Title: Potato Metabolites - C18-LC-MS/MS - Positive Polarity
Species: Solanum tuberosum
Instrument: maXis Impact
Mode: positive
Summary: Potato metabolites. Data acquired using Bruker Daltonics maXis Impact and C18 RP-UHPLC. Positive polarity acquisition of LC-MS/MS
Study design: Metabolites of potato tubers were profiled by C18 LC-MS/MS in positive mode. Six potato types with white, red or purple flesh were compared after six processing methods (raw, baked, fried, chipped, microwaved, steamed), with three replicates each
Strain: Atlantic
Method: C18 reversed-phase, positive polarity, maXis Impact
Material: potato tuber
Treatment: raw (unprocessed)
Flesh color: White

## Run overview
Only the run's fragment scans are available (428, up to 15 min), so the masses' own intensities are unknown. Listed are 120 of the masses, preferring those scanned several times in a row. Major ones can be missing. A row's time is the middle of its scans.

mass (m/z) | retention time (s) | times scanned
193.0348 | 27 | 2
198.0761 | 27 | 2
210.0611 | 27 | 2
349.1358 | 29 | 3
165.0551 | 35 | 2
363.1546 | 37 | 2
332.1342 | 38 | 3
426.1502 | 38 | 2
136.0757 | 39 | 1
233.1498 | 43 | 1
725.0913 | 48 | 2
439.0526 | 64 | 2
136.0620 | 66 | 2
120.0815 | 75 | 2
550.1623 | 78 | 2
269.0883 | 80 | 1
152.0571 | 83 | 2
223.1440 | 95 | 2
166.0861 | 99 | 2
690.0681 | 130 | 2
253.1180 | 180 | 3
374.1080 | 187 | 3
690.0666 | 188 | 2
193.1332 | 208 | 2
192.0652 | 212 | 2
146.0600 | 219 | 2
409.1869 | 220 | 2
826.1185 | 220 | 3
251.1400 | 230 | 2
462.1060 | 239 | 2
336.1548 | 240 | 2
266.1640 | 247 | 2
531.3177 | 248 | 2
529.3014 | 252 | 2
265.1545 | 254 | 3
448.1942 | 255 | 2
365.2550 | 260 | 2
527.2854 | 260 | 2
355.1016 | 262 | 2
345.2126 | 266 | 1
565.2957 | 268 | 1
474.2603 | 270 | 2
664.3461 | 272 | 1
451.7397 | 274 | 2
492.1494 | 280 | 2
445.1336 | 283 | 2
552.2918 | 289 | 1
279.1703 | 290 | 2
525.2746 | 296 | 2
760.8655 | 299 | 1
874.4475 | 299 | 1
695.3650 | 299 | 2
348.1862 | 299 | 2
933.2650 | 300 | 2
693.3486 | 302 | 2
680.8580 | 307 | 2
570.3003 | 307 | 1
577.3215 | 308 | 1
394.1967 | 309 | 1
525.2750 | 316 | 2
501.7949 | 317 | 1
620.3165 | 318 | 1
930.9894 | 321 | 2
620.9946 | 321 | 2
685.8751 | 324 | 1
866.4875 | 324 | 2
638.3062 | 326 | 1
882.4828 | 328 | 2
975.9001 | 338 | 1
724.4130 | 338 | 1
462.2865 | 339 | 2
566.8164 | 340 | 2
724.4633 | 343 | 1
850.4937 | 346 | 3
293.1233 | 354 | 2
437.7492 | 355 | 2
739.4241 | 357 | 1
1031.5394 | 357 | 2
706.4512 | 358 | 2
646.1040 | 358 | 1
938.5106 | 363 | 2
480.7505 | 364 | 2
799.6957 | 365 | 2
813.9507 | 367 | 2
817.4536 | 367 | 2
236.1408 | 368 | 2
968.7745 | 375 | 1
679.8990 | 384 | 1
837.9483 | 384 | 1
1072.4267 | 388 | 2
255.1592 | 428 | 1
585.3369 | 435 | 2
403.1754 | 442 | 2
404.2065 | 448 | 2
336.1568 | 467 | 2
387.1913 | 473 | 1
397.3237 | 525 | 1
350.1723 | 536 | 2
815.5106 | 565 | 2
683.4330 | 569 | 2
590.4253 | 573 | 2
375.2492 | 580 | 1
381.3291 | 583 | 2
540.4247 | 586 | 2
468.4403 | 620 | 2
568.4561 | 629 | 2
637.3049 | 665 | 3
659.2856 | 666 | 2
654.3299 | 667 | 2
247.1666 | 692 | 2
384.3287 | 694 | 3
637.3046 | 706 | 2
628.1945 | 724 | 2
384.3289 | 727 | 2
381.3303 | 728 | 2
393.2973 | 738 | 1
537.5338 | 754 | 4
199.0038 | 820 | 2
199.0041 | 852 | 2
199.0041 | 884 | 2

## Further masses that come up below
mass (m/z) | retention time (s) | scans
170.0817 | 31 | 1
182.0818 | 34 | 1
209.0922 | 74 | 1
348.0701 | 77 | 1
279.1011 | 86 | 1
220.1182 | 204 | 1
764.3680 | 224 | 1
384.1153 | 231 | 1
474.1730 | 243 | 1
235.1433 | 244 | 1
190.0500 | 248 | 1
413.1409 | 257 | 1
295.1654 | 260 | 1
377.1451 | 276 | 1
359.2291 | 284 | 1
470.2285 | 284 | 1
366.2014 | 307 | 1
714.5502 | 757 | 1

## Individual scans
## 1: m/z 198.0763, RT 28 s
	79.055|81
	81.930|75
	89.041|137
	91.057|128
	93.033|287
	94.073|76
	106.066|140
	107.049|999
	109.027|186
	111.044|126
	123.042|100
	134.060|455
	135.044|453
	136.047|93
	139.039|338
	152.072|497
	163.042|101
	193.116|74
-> Level 3: C9H11NO4 | [M+H]+ | dopa or isomer | NC(Cc1ccc(O)c(O)c1)C(=O)O. (Organic acids and derivatives / Carboxylic acids and derivatives).
Fragment ions:
m/z 152.072 C8H10NO2+ (CH2O2 lost)
m/z 139.039 C7H7O3+ (C2H5NO lost)
m/z 135.044 C8H7O2+ (CH5NO2 lost)
m/z 134.060 C8H8NO+ (CH2O2 + H2O lost)
m/z 111.044 C6H7O2+ (C3H5NO2 lost)
m/z 107.049 C7H7O+ (C2H5NO3 lost)
m/z 106.066 C7H8N+ (C2H4O4 lost)
m/z 93.033 C6H5O+
m/z 79.055 C6H7+

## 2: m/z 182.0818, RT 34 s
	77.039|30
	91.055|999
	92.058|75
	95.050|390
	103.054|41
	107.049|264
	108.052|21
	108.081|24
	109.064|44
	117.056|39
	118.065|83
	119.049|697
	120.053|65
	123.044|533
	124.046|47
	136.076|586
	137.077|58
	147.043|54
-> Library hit: Tyrosine; C9H11NO3; [M+H]+; C(=O)(O)C(N)Cc1ccc(O)cc1.
Fragment ions:
m/z 136.076 C8H10NO+ tyrosine immonium
m/z 123.044 C7H7O2+ (C2H5NO lost)
m/z 119.049 C8H7O+ (CH5NO2 lost)
m/z 107.049 C7H7O+ hydroxybenzyl
m/z 95.050 C6H7O+ (C3H5NO2 lost)
m/z 91.055 C7H7+ benzyl/tropylium
m/z 77.039 C6H5+ phenyl

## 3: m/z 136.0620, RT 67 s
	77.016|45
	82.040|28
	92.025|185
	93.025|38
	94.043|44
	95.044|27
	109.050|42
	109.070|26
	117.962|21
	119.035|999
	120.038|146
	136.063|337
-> [M+H]+ of Adenine (C5H5N5); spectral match. Nc1ncnc2[nH]cnc12.
Fragment ions:
m/z 136.063 precursor
m/z 119.035 C5H3N4+ (NH3 lost)
m/z 109.050 C4H5N4+ (HCN lost)
m/z 92.025 C4H2N3+ (CH4N2 lost)
m/z 82.040 C3H4N3+ (C2H2N2 lost)

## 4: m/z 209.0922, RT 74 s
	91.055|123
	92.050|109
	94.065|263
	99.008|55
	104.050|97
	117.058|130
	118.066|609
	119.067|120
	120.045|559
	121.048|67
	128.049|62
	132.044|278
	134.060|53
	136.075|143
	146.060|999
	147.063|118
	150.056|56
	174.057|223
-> [M+H]+ of Kynurenine (C10H12N2O3); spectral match. Nc1ccccc1C(=O)CC(N)C(=O)O.
Fragment ions:
m/z 146.060 C9H8NO+ (CH5NO2 lost)
m/z 136.075 C8H10NO+ (C2H3NO2 lost)
m/z 132.044 C8H6NO+ (C2H7NO2 lost)
m/z 128.049 C9H6N+
m/z 120.045 C7H6NO+ (C3H7NO2 lost)
m/z 118.066 C8H8N+ (C2H5NO3 lost)
m/z 117.058 C8H7N+•
m/z 104.050 C7H6N+
m/z 99.008 C4H3O3+
m/z 94.065 C6H8N+
m/z 92.050 C6H6N+
m/z 91.055 C7H7+

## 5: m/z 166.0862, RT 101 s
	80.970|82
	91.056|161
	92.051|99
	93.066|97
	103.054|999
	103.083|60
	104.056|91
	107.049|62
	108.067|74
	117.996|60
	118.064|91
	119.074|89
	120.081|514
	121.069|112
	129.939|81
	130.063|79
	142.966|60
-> [M+H]+ of C9H11NO2, probably Phenylalanine, NC(Cc1ccccc1)C(=O)O. A better scan would help confirm this. Confidence 0.71.
Fragment ions:
m/z 120.081 C8H10N+ phenylalanine immonium
m/z 118.064 C8H8N+ (CH4O2 lost)
m/z 107.049 C7H7O+ (C2H5NO lost)
m/z 103.054 C8H7+ (CH5NO2 lost)
Ranked candidates for C9H11NO2 [M+H]+:
Phenylalanine, NC(Cc1ccccc1)C(=O)O 71%
2-amino-2-cyclohepta-2,4,6-trien-1-ylacetic acid, NC(C(=O)O)C1C=CC=CC=C1 5%
something else 24%

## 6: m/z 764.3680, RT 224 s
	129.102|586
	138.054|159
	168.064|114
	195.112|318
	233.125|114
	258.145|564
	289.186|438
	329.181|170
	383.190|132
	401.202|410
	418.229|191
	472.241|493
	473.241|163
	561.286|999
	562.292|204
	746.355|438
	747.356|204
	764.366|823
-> [M+H]+ of C31H53N7O15; a weak lead is CC(=O)NC1C(O)OC(CO)C(O)C1OC(C)C(=O)NC(C)C(=O)NC(CCC(=O)NC(CCCCN)C(=O)NC(C)C(=O)NC(C)C(=O)O)C(=O)O or something close to it. Confidence 0.61. Likely class: Polypeptides.
Fragment ions:
m/z 764.366 precursor
m/z 746.355 C31H52N7O14+ (H2O lost)
m/z 289.186 C12H25N4O4+
m/z 233.125 C8H17N4O4+
m/z 195.112 C10H15N2O2+
m/z 138.054 C7H8NO2+
m/z 129.102 C6H13N2O+

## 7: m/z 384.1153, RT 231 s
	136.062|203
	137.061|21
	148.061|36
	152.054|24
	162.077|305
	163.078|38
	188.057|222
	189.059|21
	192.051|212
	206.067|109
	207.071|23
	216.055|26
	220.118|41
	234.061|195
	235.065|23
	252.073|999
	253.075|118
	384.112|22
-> Level 2: S-N6-succinyladenosine | C14H17N5O8 | [M+H]+ | c1(NC(CC(=O)O)C(=O)O)ncnc2c1ncn2C1OC(CO)C(O)C1O. Compound class: Purine nucleosides.
Fragment ions:
m/z 384.112 precursor
m/z 252.073 C9H10N5O4+
m/z 188.057 C8H6N5O+
m/z 136.062 C5H6N5+ protonated adenine

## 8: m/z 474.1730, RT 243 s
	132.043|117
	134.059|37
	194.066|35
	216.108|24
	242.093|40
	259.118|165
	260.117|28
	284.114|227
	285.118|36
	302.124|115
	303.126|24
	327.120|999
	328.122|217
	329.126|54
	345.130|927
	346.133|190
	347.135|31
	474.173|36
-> [M+H]+ of C20H23N7O7, probably Folinic acid, Nc1nc(=O)c2c([nH]1)NCC(CNc1ccc(C(=O)NC(CCC(=O)O)C(=O)O)cc1)N2C=O. Confidence 0.74. Likely class: Carboxylic acids and derivatives.
Fragment ions:
m/z 474.173 precursor
m/z 345.130 C15H17N6O4+
m/z 242.093 C13H12N3O2+
Ranked candidates for C20H23N7O7 [M+H]+:
Folinic acid, Nc1nc(=O)c2c([nH]1)NCC(CNc1ccc(C(=O)NC(CCC(=O)O)C(=O)O)cc1)N2C=O 74%
CN1C(=O)c2nc(N)nc(=O)n2CC1CNc1ccc(C(=O)NC(CCC(=O)O)C(=O)O)cc1 5%
10-Formyltetrahydrofolate, Nc1nc2c(c(=O)[nH]1)NC(CN(C=O)c1ccc(C(=O)NC(CCC(=O)O)C(=O)O)cc1)CN2 3%
something else 18%

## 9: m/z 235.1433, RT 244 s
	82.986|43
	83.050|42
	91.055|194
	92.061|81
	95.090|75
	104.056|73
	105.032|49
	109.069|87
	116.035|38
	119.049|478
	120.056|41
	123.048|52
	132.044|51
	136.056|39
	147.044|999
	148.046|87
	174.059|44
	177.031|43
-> [M+H]+ of C13H18N2O2; a weak lead is Coumaroyl putrescin, NCCCCNC(=O)C=Cc1ccc(O)cc1 or something close to it. Confidence 0.61.
Fragment ions:
m/z 147.044 C9H7O2+ (C4H12N2 lost)
m/z 132.044 C8H6NO+
m/z 119.049 C8H7O+
m/z 91.055 C7H7+
m/z 83.050 C5H7O+
Ranked candidates for C13H18N2O2 [M+H]+:
Coumaroyl putrescin, NCCCCNC(=O)C=Cc1ccc(O)cc1 47%
something else 53%

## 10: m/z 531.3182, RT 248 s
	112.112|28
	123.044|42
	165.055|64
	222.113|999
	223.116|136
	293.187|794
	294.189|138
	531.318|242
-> [M+H]+ of C28H42N4O6, probably Kukoamine A, O=C(CCc1ccc(O)c(O)c1)NCCCNCCCCNCCCNC(=O)CCc1ccc(O)c(O)c1. Confidence 0.80.
Fragment ions:
m/z 531.318 precursor
m/z 293.187 C16H25N2O3+
m/z 222.113 C12H16NO3+
m/z 165.055 C9H9O3+
m/z 123.044 C7H7O2+
Ranked candidates for C28H42N4O6 [M+H]+:
Kukoamine A, O=C(CCc1ccc(O)c(O)c1)NCCCNCCCCNCCCNC(=O)CCc1ccc(O)c(O)c1 80%
Kukoamine B, NCCCN(CCCCNCCCNC(=O)CCc1ccc(O)c(O)c1)C(=O)CCc1ccc(O)c(O)c1 14%
something else 6%

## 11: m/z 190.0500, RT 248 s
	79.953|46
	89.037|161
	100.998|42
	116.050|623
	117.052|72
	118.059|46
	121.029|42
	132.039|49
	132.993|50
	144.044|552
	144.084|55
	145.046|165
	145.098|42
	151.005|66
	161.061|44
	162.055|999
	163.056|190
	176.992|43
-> [M+H]+ of C10H7NO3, probably Kynurenic acid, O=C(O)c1cc(=O)c2ccccc2[nH]1. A better scan would help confirm this. Confidence 0.71.
Fragment ions:
m/z 162.055 C9H8NO2+ (CO lost)
m/z 144.044 C9H6NO+ (CH2O2 lost)
m/z 121.029 C7H5O2+ (C3H3NO lost)
m/z 116.050 C8H6N+ (C2H2O3 lost)
Ranked candidates for C10H7NO3 [M+H]+:
Kynurenic acid, O=C(O)c1cc(=O)c2ccccc2[nH]1 71%
8-hydroxy-2-quinolinecarboxylic acid, O=C(O)c1ccc2cccc(O)c2n1 4%
something else 25%

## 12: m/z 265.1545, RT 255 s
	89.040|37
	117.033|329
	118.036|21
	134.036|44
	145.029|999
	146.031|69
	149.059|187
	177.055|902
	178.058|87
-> Neutral formula C14H20N2O3 ([M+H]+); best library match Feruloylputrescine, SMILES C(CCN)CNC(=O)C=Cc1ccc(O)c(OC)c1.
Fragment ions:
m/z 177.055 C10H9O3+ feruloyl acylium
m/z 149.059 C9H9O2+
m/z 145.029 C9H5O2+
m/z 117.033 C8H5O+
m/z 89.040 C7H5+

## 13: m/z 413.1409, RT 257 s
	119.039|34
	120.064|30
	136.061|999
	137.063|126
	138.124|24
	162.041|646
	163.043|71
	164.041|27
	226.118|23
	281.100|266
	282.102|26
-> C15H20N6O8, [M+H]+: N6-Threonylcarbamoyladenosine or an isomer (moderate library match). CC(O)C(NC(=O)Nc1ncnc2c1ncn2C1OC(CO)C(O)C1O)C(=O)O. Belongs to Nucleosides, nucleotides, and analogues / Purine nucleosides.
Fragment ions:
m/z 281.100 C10H13N6O4+

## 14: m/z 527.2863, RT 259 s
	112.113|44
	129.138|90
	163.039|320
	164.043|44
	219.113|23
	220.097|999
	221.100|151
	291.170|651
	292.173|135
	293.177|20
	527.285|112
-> [M+H]+ of C28H38N4O6; best candidate, uncertain: O=C(C=Cc1ccc(O)c(O)c1)NCCCNCCCCNCCCNC(=O)C=Cc1ccc(O)c(O)c1. Confidence 0.64. Likely class: Cinnamic acids and derivatives.
Fragment ions:
m/z 527.285 precursor
m/z 291.170 C16H23N2O3+
m/z 220.097 C12H14NO3+
m/z 163.039 C9H7O3+
m/z 129.138 C7H17N2+
m/z 112.113 C7H14N+
Ranked candidates for C28H38N4O6 [M+H]+:
O=C(C=Cc1ccc(O)c(O)c1)NCCCNCCCCNCCCNC(=O)C=Cc1ccc(O)c(O)c1 64%
NCCCNCCCCN(CCCNC(=O)C=Cc1ccc(O)c(O)c1)C(=O)C=Cc1ccc(O)c(O)c1 4%
NCCCN(CCCCN(CCCN)C(=O)C=Cc1ccc(O)c(O)c1)C(=O)C=Cc1ccc(O)c(O)c1 4%
something else 28%

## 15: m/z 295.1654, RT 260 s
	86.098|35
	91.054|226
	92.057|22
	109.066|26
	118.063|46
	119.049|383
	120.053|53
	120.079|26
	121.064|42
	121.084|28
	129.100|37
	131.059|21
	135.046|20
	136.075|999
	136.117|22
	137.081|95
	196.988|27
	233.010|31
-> C15H22N2O4, [M+H]+: H-Tyr-Leu-OH or an isomer (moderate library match). C(=O)(O)C(CC(C)C)NC(=O)C(N)Cc1ccc(O)cc1 The isomer H-Tyr-Ile-OH (CCC(C)C(NC(=O)C(N)Cc1ccc(O)cc1)C(=O)O) fits about as well.
Fragment ions:
m/z 136.075 C8H10NO+
m/z 121.064 C8H9O+
m/z 119.049 C8H7O+
m/z 91.054 C7H7+
m/z 86.098 C5H12N+

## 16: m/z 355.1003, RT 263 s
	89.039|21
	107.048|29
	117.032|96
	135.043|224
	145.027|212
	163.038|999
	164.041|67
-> [M+H]+, C16H18O9, O=C(C=Cc1ccc(O)c(O)c1)OC1CC(O)(C(=O)O)CC(O)C1O, Chlorogenic Acid [level 2] Ambiguous: Cryptochlorogenic acid (O=C(C=Cc1ccc(O)c(O)c1)OC1C(O)CC(O)(C(=O)O)CC1O) fits too. Belongs to Organooxygen compounds.
Fragment ions:
m/z 163.038 C9H7O3+
m/z 145.027 C9H5O2+
m/z 135.043 C8H7O2+
m/z 117.032 C8H5O+
m/z 107.048 C7H7O+
m/z 89.039 C7H5+

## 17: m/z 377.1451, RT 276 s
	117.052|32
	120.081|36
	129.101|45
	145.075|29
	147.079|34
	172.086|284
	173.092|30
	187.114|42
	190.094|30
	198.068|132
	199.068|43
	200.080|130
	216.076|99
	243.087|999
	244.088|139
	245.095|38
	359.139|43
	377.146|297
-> [M+H]+ of C17H20N4O6: Riboflavin, Cc1cc2nc3c(=O)[nH]c(=O)nc-3n(CC(O)C(O)C(O)CO)c2cc1C. Confidence 0.91. Likely class: Pteridines and derivatives.
Fragment ions:
m/z 377.146 precursor
m/z 216.076 C11H10N3O2+
m/z 200.080 C8H12N2O4+•
m/z 198.068 C13H10O2+•
m/z 172.086 C10H10N3+
m/z 129.101 C6H13N2O+
Ranked candidates for C17H20N4O6 [M+H]+:
Riboflavin, Cc1cc2nc3c(=O)[nH]c(=O)nc-3n(CC(O)C(O)C(O)CO)c2cc1C 91%
something else 9%

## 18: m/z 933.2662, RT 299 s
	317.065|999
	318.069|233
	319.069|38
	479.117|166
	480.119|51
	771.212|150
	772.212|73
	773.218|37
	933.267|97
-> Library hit: Petunidin-3-coumaroyl rutinoside-5-glucoside; C43H49O23; [M]+; COc1cc(-c2[o+]c3cc(O)cc(OC4OC(CO)C(O)C(O)C4O)c3cc2OC2OC(COC3OC(C)C(OC(=O)C=Cc4ccc(O)cc4)C(O)C3O)C(O)C(O)C2O)cc(O)c1O. Stereochemistry is not determined.
Fragment ions:
m/z 933.267 precursor
m/z 771.212 C37H39O18+
m/z 479.117 C22H23O12+
m/z 317.065 C16H13O7+

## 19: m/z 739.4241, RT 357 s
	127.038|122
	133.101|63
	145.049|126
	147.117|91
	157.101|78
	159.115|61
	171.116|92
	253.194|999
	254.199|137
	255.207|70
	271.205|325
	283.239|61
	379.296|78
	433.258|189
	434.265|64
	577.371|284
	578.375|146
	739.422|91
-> [M+H-H2O]+ of C39H64O14; a weak lead is CC(CCC1(O)OC2CC3C4CC=C5CC(OC6OC(CO)C(O)C(O)C6O)CCC5(C)C4CCC3(C)C2C1C)COC1OC(CO)C(O)C(O)C1O or something close to it. Confidence 0.51.
Fragment ions:
m/z 739.422 precursor
m/z 577.371 C33H53O8+
m/z 433.258 C25H37O6+
m/z 271.205 C19H27O+
m/z 253.194 C19H25+
m/z 171.116 C13H15+
m/z 157.101 C12H13+
m/z 147.117 C11H15+
m/z 145.049 C6H9O4+
m/z 133.101 C10H13+
m/z 127.038 C6H7O3+
Ranked candidates:
CC(CCC1(O)OC2CC3C4CC=C5CC(OC6OC(CO)C(O)C(O)C6O)CCC5(C)C4CCC3(C)C2C1C)COC1OC(CO)C(O)C(O)C1O as [M+H-H2O]+ 13%
Funkioside C, CC1CCC2(OC1)OC1CC3C4CC=C5CC(OC6OC(CO)C(OC7OC(CO)C(O)C(O)C7O)C(O)C6O)CCC5(C)C4CCC3(C)C1C2C as [M+H]+ 13%
Melongoside F, CC1CCC2(OC1)OC1CC3C4CC=C5CC(OC6OC(CO)C(O)C(O)C6OC6OC(CO)C(O)C(O)C6O)CCC5(C)C4CCC3(C)C1C2C as [M+H]+ 7%
CC1CCC2(OC1)OC1CC3C4CC=C5CC(OC6OC(CO)C(O)C(OC7OC(CO)C(O)C(O)C7O)C6O)CCC5(C)C4CCC3(C)C1C2C as [M+H]+ 4%
something else 63%

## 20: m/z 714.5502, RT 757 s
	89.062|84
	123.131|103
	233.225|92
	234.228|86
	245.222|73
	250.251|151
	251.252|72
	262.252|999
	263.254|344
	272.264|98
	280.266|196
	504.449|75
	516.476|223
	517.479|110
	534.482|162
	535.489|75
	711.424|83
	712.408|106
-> Probably HexCer 34:2;O3, C40H75NO9, as [M+H]+. A better scan would help confirm this. Confidence 0.74.
Fragment ions:
m/z 535.489 C38H63O+
m/z 534.482 C38H62O+•
m/z 516.476 C34H62NO2+
m/z 262.252 C18H32N+
m/z 233.225 C17H29+

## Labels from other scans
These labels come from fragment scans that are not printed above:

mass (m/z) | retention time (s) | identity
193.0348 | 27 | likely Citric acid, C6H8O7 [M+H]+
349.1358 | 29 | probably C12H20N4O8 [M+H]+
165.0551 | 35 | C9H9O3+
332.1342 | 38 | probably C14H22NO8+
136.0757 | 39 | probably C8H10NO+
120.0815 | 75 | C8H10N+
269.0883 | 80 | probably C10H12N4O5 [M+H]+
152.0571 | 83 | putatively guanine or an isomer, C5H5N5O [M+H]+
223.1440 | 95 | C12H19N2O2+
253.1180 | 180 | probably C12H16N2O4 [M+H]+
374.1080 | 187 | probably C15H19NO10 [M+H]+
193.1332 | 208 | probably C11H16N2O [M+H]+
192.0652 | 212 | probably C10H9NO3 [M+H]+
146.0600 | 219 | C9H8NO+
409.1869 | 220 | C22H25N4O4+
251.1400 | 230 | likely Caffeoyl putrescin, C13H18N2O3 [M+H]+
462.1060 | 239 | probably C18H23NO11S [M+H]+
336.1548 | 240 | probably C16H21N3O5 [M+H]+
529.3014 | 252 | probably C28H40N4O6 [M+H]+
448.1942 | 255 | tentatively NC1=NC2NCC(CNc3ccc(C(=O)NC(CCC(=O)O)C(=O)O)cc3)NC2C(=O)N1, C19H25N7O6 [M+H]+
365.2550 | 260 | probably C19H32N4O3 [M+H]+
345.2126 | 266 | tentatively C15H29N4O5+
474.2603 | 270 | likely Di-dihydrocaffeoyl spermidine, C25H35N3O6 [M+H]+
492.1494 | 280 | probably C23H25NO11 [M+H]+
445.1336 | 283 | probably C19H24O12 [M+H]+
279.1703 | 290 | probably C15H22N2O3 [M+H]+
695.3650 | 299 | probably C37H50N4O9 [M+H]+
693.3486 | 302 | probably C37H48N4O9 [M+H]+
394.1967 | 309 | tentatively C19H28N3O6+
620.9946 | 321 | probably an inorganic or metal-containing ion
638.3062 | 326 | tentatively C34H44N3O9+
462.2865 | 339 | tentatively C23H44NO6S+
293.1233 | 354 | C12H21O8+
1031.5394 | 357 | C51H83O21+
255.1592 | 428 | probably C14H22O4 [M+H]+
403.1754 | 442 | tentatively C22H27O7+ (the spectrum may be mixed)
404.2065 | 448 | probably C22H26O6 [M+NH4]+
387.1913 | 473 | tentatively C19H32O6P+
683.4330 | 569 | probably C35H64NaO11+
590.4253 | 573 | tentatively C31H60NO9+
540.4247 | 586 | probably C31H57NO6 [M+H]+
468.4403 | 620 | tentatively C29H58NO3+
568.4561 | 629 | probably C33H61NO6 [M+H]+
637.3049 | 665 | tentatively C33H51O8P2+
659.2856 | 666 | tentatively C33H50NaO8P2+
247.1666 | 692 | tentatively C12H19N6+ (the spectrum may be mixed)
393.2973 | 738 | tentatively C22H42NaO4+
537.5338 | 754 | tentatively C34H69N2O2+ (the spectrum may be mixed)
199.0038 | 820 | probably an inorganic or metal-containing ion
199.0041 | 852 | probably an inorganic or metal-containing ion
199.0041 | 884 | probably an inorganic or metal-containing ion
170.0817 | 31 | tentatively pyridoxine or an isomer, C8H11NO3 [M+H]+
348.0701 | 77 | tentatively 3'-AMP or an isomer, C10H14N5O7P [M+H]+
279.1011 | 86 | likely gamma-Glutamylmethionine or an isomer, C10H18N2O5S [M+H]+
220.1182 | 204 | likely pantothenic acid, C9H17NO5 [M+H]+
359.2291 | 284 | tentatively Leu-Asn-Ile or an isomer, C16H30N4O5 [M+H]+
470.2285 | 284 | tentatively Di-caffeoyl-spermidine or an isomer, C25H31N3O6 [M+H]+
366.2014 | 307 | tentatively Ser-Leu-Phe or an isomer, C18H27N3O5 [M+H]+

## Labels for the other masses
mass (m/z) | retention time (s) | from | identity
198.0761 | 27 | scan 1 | tentatively dopa or an isomer, C9H11NO4 [M+H]+
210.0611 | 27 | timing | probably [M+NH4]+ of the molecule that gives 193.0348 (likely Citric acid)
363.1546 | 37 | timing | probably [2M+H]+ of the molecule that gives 182.0818 (putatively Tyrosine)
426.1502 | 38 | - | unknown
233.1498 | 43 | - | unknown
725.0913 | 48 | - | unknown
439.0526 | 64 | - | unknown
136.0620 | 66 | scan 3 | putatively Adenine, C5H5N5 [M+H]+
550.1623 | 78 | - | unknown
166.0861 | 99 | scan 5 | likely Phenylalanine, C9H11NO2 [M+H]+
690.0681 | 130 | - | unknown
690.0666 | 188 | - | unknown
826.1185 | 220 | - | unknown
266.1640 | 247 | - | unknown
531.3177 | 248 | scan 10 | likely Kukoamine A, C28H42N4O6 [M+H]+
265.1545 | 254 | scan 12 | putatively Feruloylputrescine, C14H20N2O3 [M+H]+
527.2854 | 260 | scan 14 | tentatively O=C(C=Cc1ccc(O)c(O)c1)NCCCNCCCCNCCCNC(=O)C=Cc1ccc(O)c(O)c1, C28H38N4O6 [M+H]+
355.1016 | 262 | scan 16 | putatively Chlorogenic Acid or an isomer, C16H18O9 [M+H]+
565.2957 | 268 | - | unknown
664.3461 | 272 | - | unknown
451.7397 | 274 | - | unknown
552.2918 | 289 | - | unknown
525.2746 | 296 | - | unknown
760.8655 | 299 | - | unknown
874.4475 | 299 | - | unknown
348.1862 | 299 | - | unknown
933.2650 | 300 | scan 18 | putatively Petunidin-3-coumaroyl rutinoside-5-glucoside or an isomer, C43H49O23 [M]+
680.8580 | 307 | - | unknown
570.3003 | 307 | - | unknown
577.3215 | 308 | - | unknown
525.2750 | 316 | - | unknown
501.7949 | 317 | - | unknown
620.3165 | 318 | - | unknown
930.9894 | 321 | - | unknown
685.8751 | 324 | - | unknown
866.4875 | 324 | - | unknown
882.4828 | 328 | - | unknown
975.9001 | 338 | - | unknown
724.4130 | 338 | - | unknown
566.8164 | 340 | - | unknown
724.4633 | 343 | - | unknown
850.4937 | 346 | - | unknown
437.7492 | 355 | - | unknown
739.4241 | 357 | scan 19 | tentatively CC(CCC1(O)OC2CC3C4CC=C5CC(OC6OC(CO)C(O)C(O)C6O)CCC5(C)C4CCC3(C)C2C1C)COC1OC(CO)C(O)C(O)C1O or an isomer, C39H64O14 [M+H-H2O]+
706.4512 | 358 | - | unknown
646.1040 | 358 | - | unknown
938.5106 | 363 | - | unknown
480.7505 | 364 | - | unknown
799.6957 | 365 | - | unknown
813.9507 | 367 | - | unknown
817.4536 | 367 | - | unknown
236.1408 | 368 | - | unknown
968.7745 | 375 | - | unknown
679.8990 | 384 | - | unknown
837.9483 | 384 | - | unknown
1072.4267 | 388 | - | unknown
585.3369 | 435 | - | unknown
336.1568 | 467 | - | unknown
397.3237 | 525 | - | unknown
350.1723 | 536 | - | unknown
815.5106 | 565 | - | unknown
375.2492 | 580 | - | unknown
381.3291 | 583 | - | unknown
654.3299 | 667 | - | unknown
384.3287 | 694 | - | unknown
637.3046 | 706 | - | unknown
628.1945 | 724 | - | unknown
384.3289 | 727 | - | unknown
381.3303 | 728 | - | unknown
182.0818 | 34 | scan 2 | putatively Tyrosine, C9H11NO3 [M+H]+
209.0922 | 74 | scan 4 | putatively Kynurenine, C10H12N2O3 [M+H]+
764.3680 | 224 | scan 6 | tentatively CC(=O)NC1C(O)OC(CO)C(O)C1OC(C)C(=O)NC(C)C(=O)NC(CCC(=O)NC(CCCCN)C(=O)NC(C)C(=O)NC(C)C(=O)O)C(=O)O or an isomer, C31H53N7O15 [M+H]+
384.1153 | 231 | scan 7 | putatively S-N6-succinyladenosine, C14H17N5O8 [M+H]+
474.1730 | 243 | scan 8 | likely Folinic acid, C20H23N7O7 [M+H]+
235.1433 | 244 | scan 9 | tentatively Coumaroyl putrescin or an isomer, C13H18N2O2 [M+H]+
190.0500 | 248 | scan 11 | likely Kynurenic acid, C10H7NO3 [M+H]+
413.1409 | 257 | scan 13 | tentatively N6-Threonylcarbamoyladenosine or an isomer, C15H20N6O8 [M+H]+
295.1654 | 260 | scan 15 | tentatively H-Tyr-Leu-OH or an isomer, C15H22N2O4 [M+H]+
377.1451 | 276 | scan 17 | Riboflavin, C17H20N4O6 [M+H]+
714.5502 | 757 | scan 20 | likely HexCer 34:2;O3, C40H75NO9 [M+H]+

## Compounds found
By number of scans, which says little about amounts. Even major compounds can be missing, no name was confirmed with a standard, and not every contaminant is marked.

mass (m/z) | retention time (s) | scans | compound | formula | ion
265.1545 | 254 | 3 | putatively Feruloylputrescine | C14H20N2O3 | [M+H]+
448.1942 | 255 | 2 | tentatively NC1=NC2NCC(CNc3ccc(C(=O)NC(CCC(=O)O)C(=O)O)cc3)NC2C(=O)N1 | C19H25N7O6 | [M+H]+
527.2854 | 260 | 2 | tentatively O=C(C=Cc1ccc(O)c(O)c1)NCCCNCCCCNCCCNC(=O)C=Cc1ccc(O)c(O)c1 | C28H38N4O6 | [M+H]+
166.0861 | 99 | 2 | likely Phenylalanine | C9H11NO2 | [M+H]+
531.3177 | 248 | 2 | likely Kukoamine A | C28H42N4O6 | [M+H]+
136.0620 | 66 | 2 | putatively Adenine | C5H5N5 | [M+H]+
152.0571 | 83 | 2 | putatively guanine or an isomer | C5H5N5O | [M+H]+
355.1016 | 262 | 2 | putatively Chlorogenic Acid or an isomer | C16H18O9 | [M+H]+
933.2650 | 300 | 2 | putatively Petunidin-3-coumaroyl rutinoside-5-glucoside or an isomer | C43H49O23 | [M]+
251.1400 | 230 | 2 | likely Caffeoyl putrescin | C13H18N2O3 | [M+H]+
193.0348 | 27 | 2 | likely Citric acid | C6H8O7 | [M+H]+
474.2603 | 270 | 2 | likely Di-dihydrocaffeoyl spermidine | C25H35N3O6 | [M+H]+
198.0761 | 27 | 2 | tentatively dopa or an isomer | C9H11NO4 | [M+H]+
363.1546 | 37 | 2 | putatively Tyrosine | C9H11NO3 | probably [2M+H]+
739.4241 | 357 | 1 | tentatively CC(CCC1(O)OC2CC3C4CC=C5CC(OC6OC(CO)C(O)C(O)C6O)CCC5(C)C4CCC3(C)C2C1C)COC1OC(CO)C(O)C(O)C1O or an isomer | C39H64O14 | [M+H-H2O]+
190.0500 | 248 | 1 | likely Kynurenic acid | C10H7NO3 | [M+H]+
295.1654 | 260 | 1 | tentatively H-Tyr-Leu-OH or an isomer | C15H22N2O4 | [M+H]+
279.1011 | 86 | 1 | likely gamma-Glutamylmethionine or an isomer | C10H18N2O5S | [M+H]+
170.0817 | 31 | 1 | tentatively pyridoxine or an isomer | C8H11NO3 | [M+H]+
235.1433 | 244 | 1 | tentatively Coumaroyl putrescin or an isomer | C13H18N2O2 | [M+H]+
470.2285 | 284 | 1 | tentatively Di-caffeoyl-spermidine or an isomer | C25H31N3O6 | [M+H]+
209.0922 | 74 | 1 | putatively Kynurenine | C10H12N2O3 | [M+H]+
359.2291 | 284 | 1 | tentatively Leu-Asn-Ile or an isomer | C16H30N4O5 | [M+H]+
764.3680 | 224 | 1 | tentatively CC(=O)NC1C(O)OC(CO)C(O)C1OC(C)C(=O)NC(C)C(=O)NC(CCC(=O)NC(CCCCN)C(=O)NC(C)C(=O)NC(C)C(=O)O)C(=O)O or an isomer | C31H53N7O15 | [M+H]+
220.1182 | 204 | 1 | likely pantothenic acid | C9H17NO5 | [M+H]+
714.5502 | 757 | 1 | likely HexCer 34:2;O3 | C40H75NO9 | [M+H]+
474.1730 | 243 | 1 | likely Folinic acid | C20H23N7O7 | [M+H]+
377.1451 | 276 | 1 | Riboflavin | C17H20N4O6 | [M+H]+
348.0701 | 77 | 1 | tentatively 3'-AMP or an isomer | C10H14N5O7P | [M+H]+
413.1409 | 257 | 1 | tentatively N6-Threonylcarbamoyladenosine or an isomer | C15H20N6O8 | [M+H]+
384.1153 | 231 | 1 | putatively S-N6-succinyladenosine | C14H17N5O8 | [M+H]+
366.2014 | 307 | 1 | tentatively Ser-Leu-Phe or an isomer | C18H27N3O5 | [M+H]+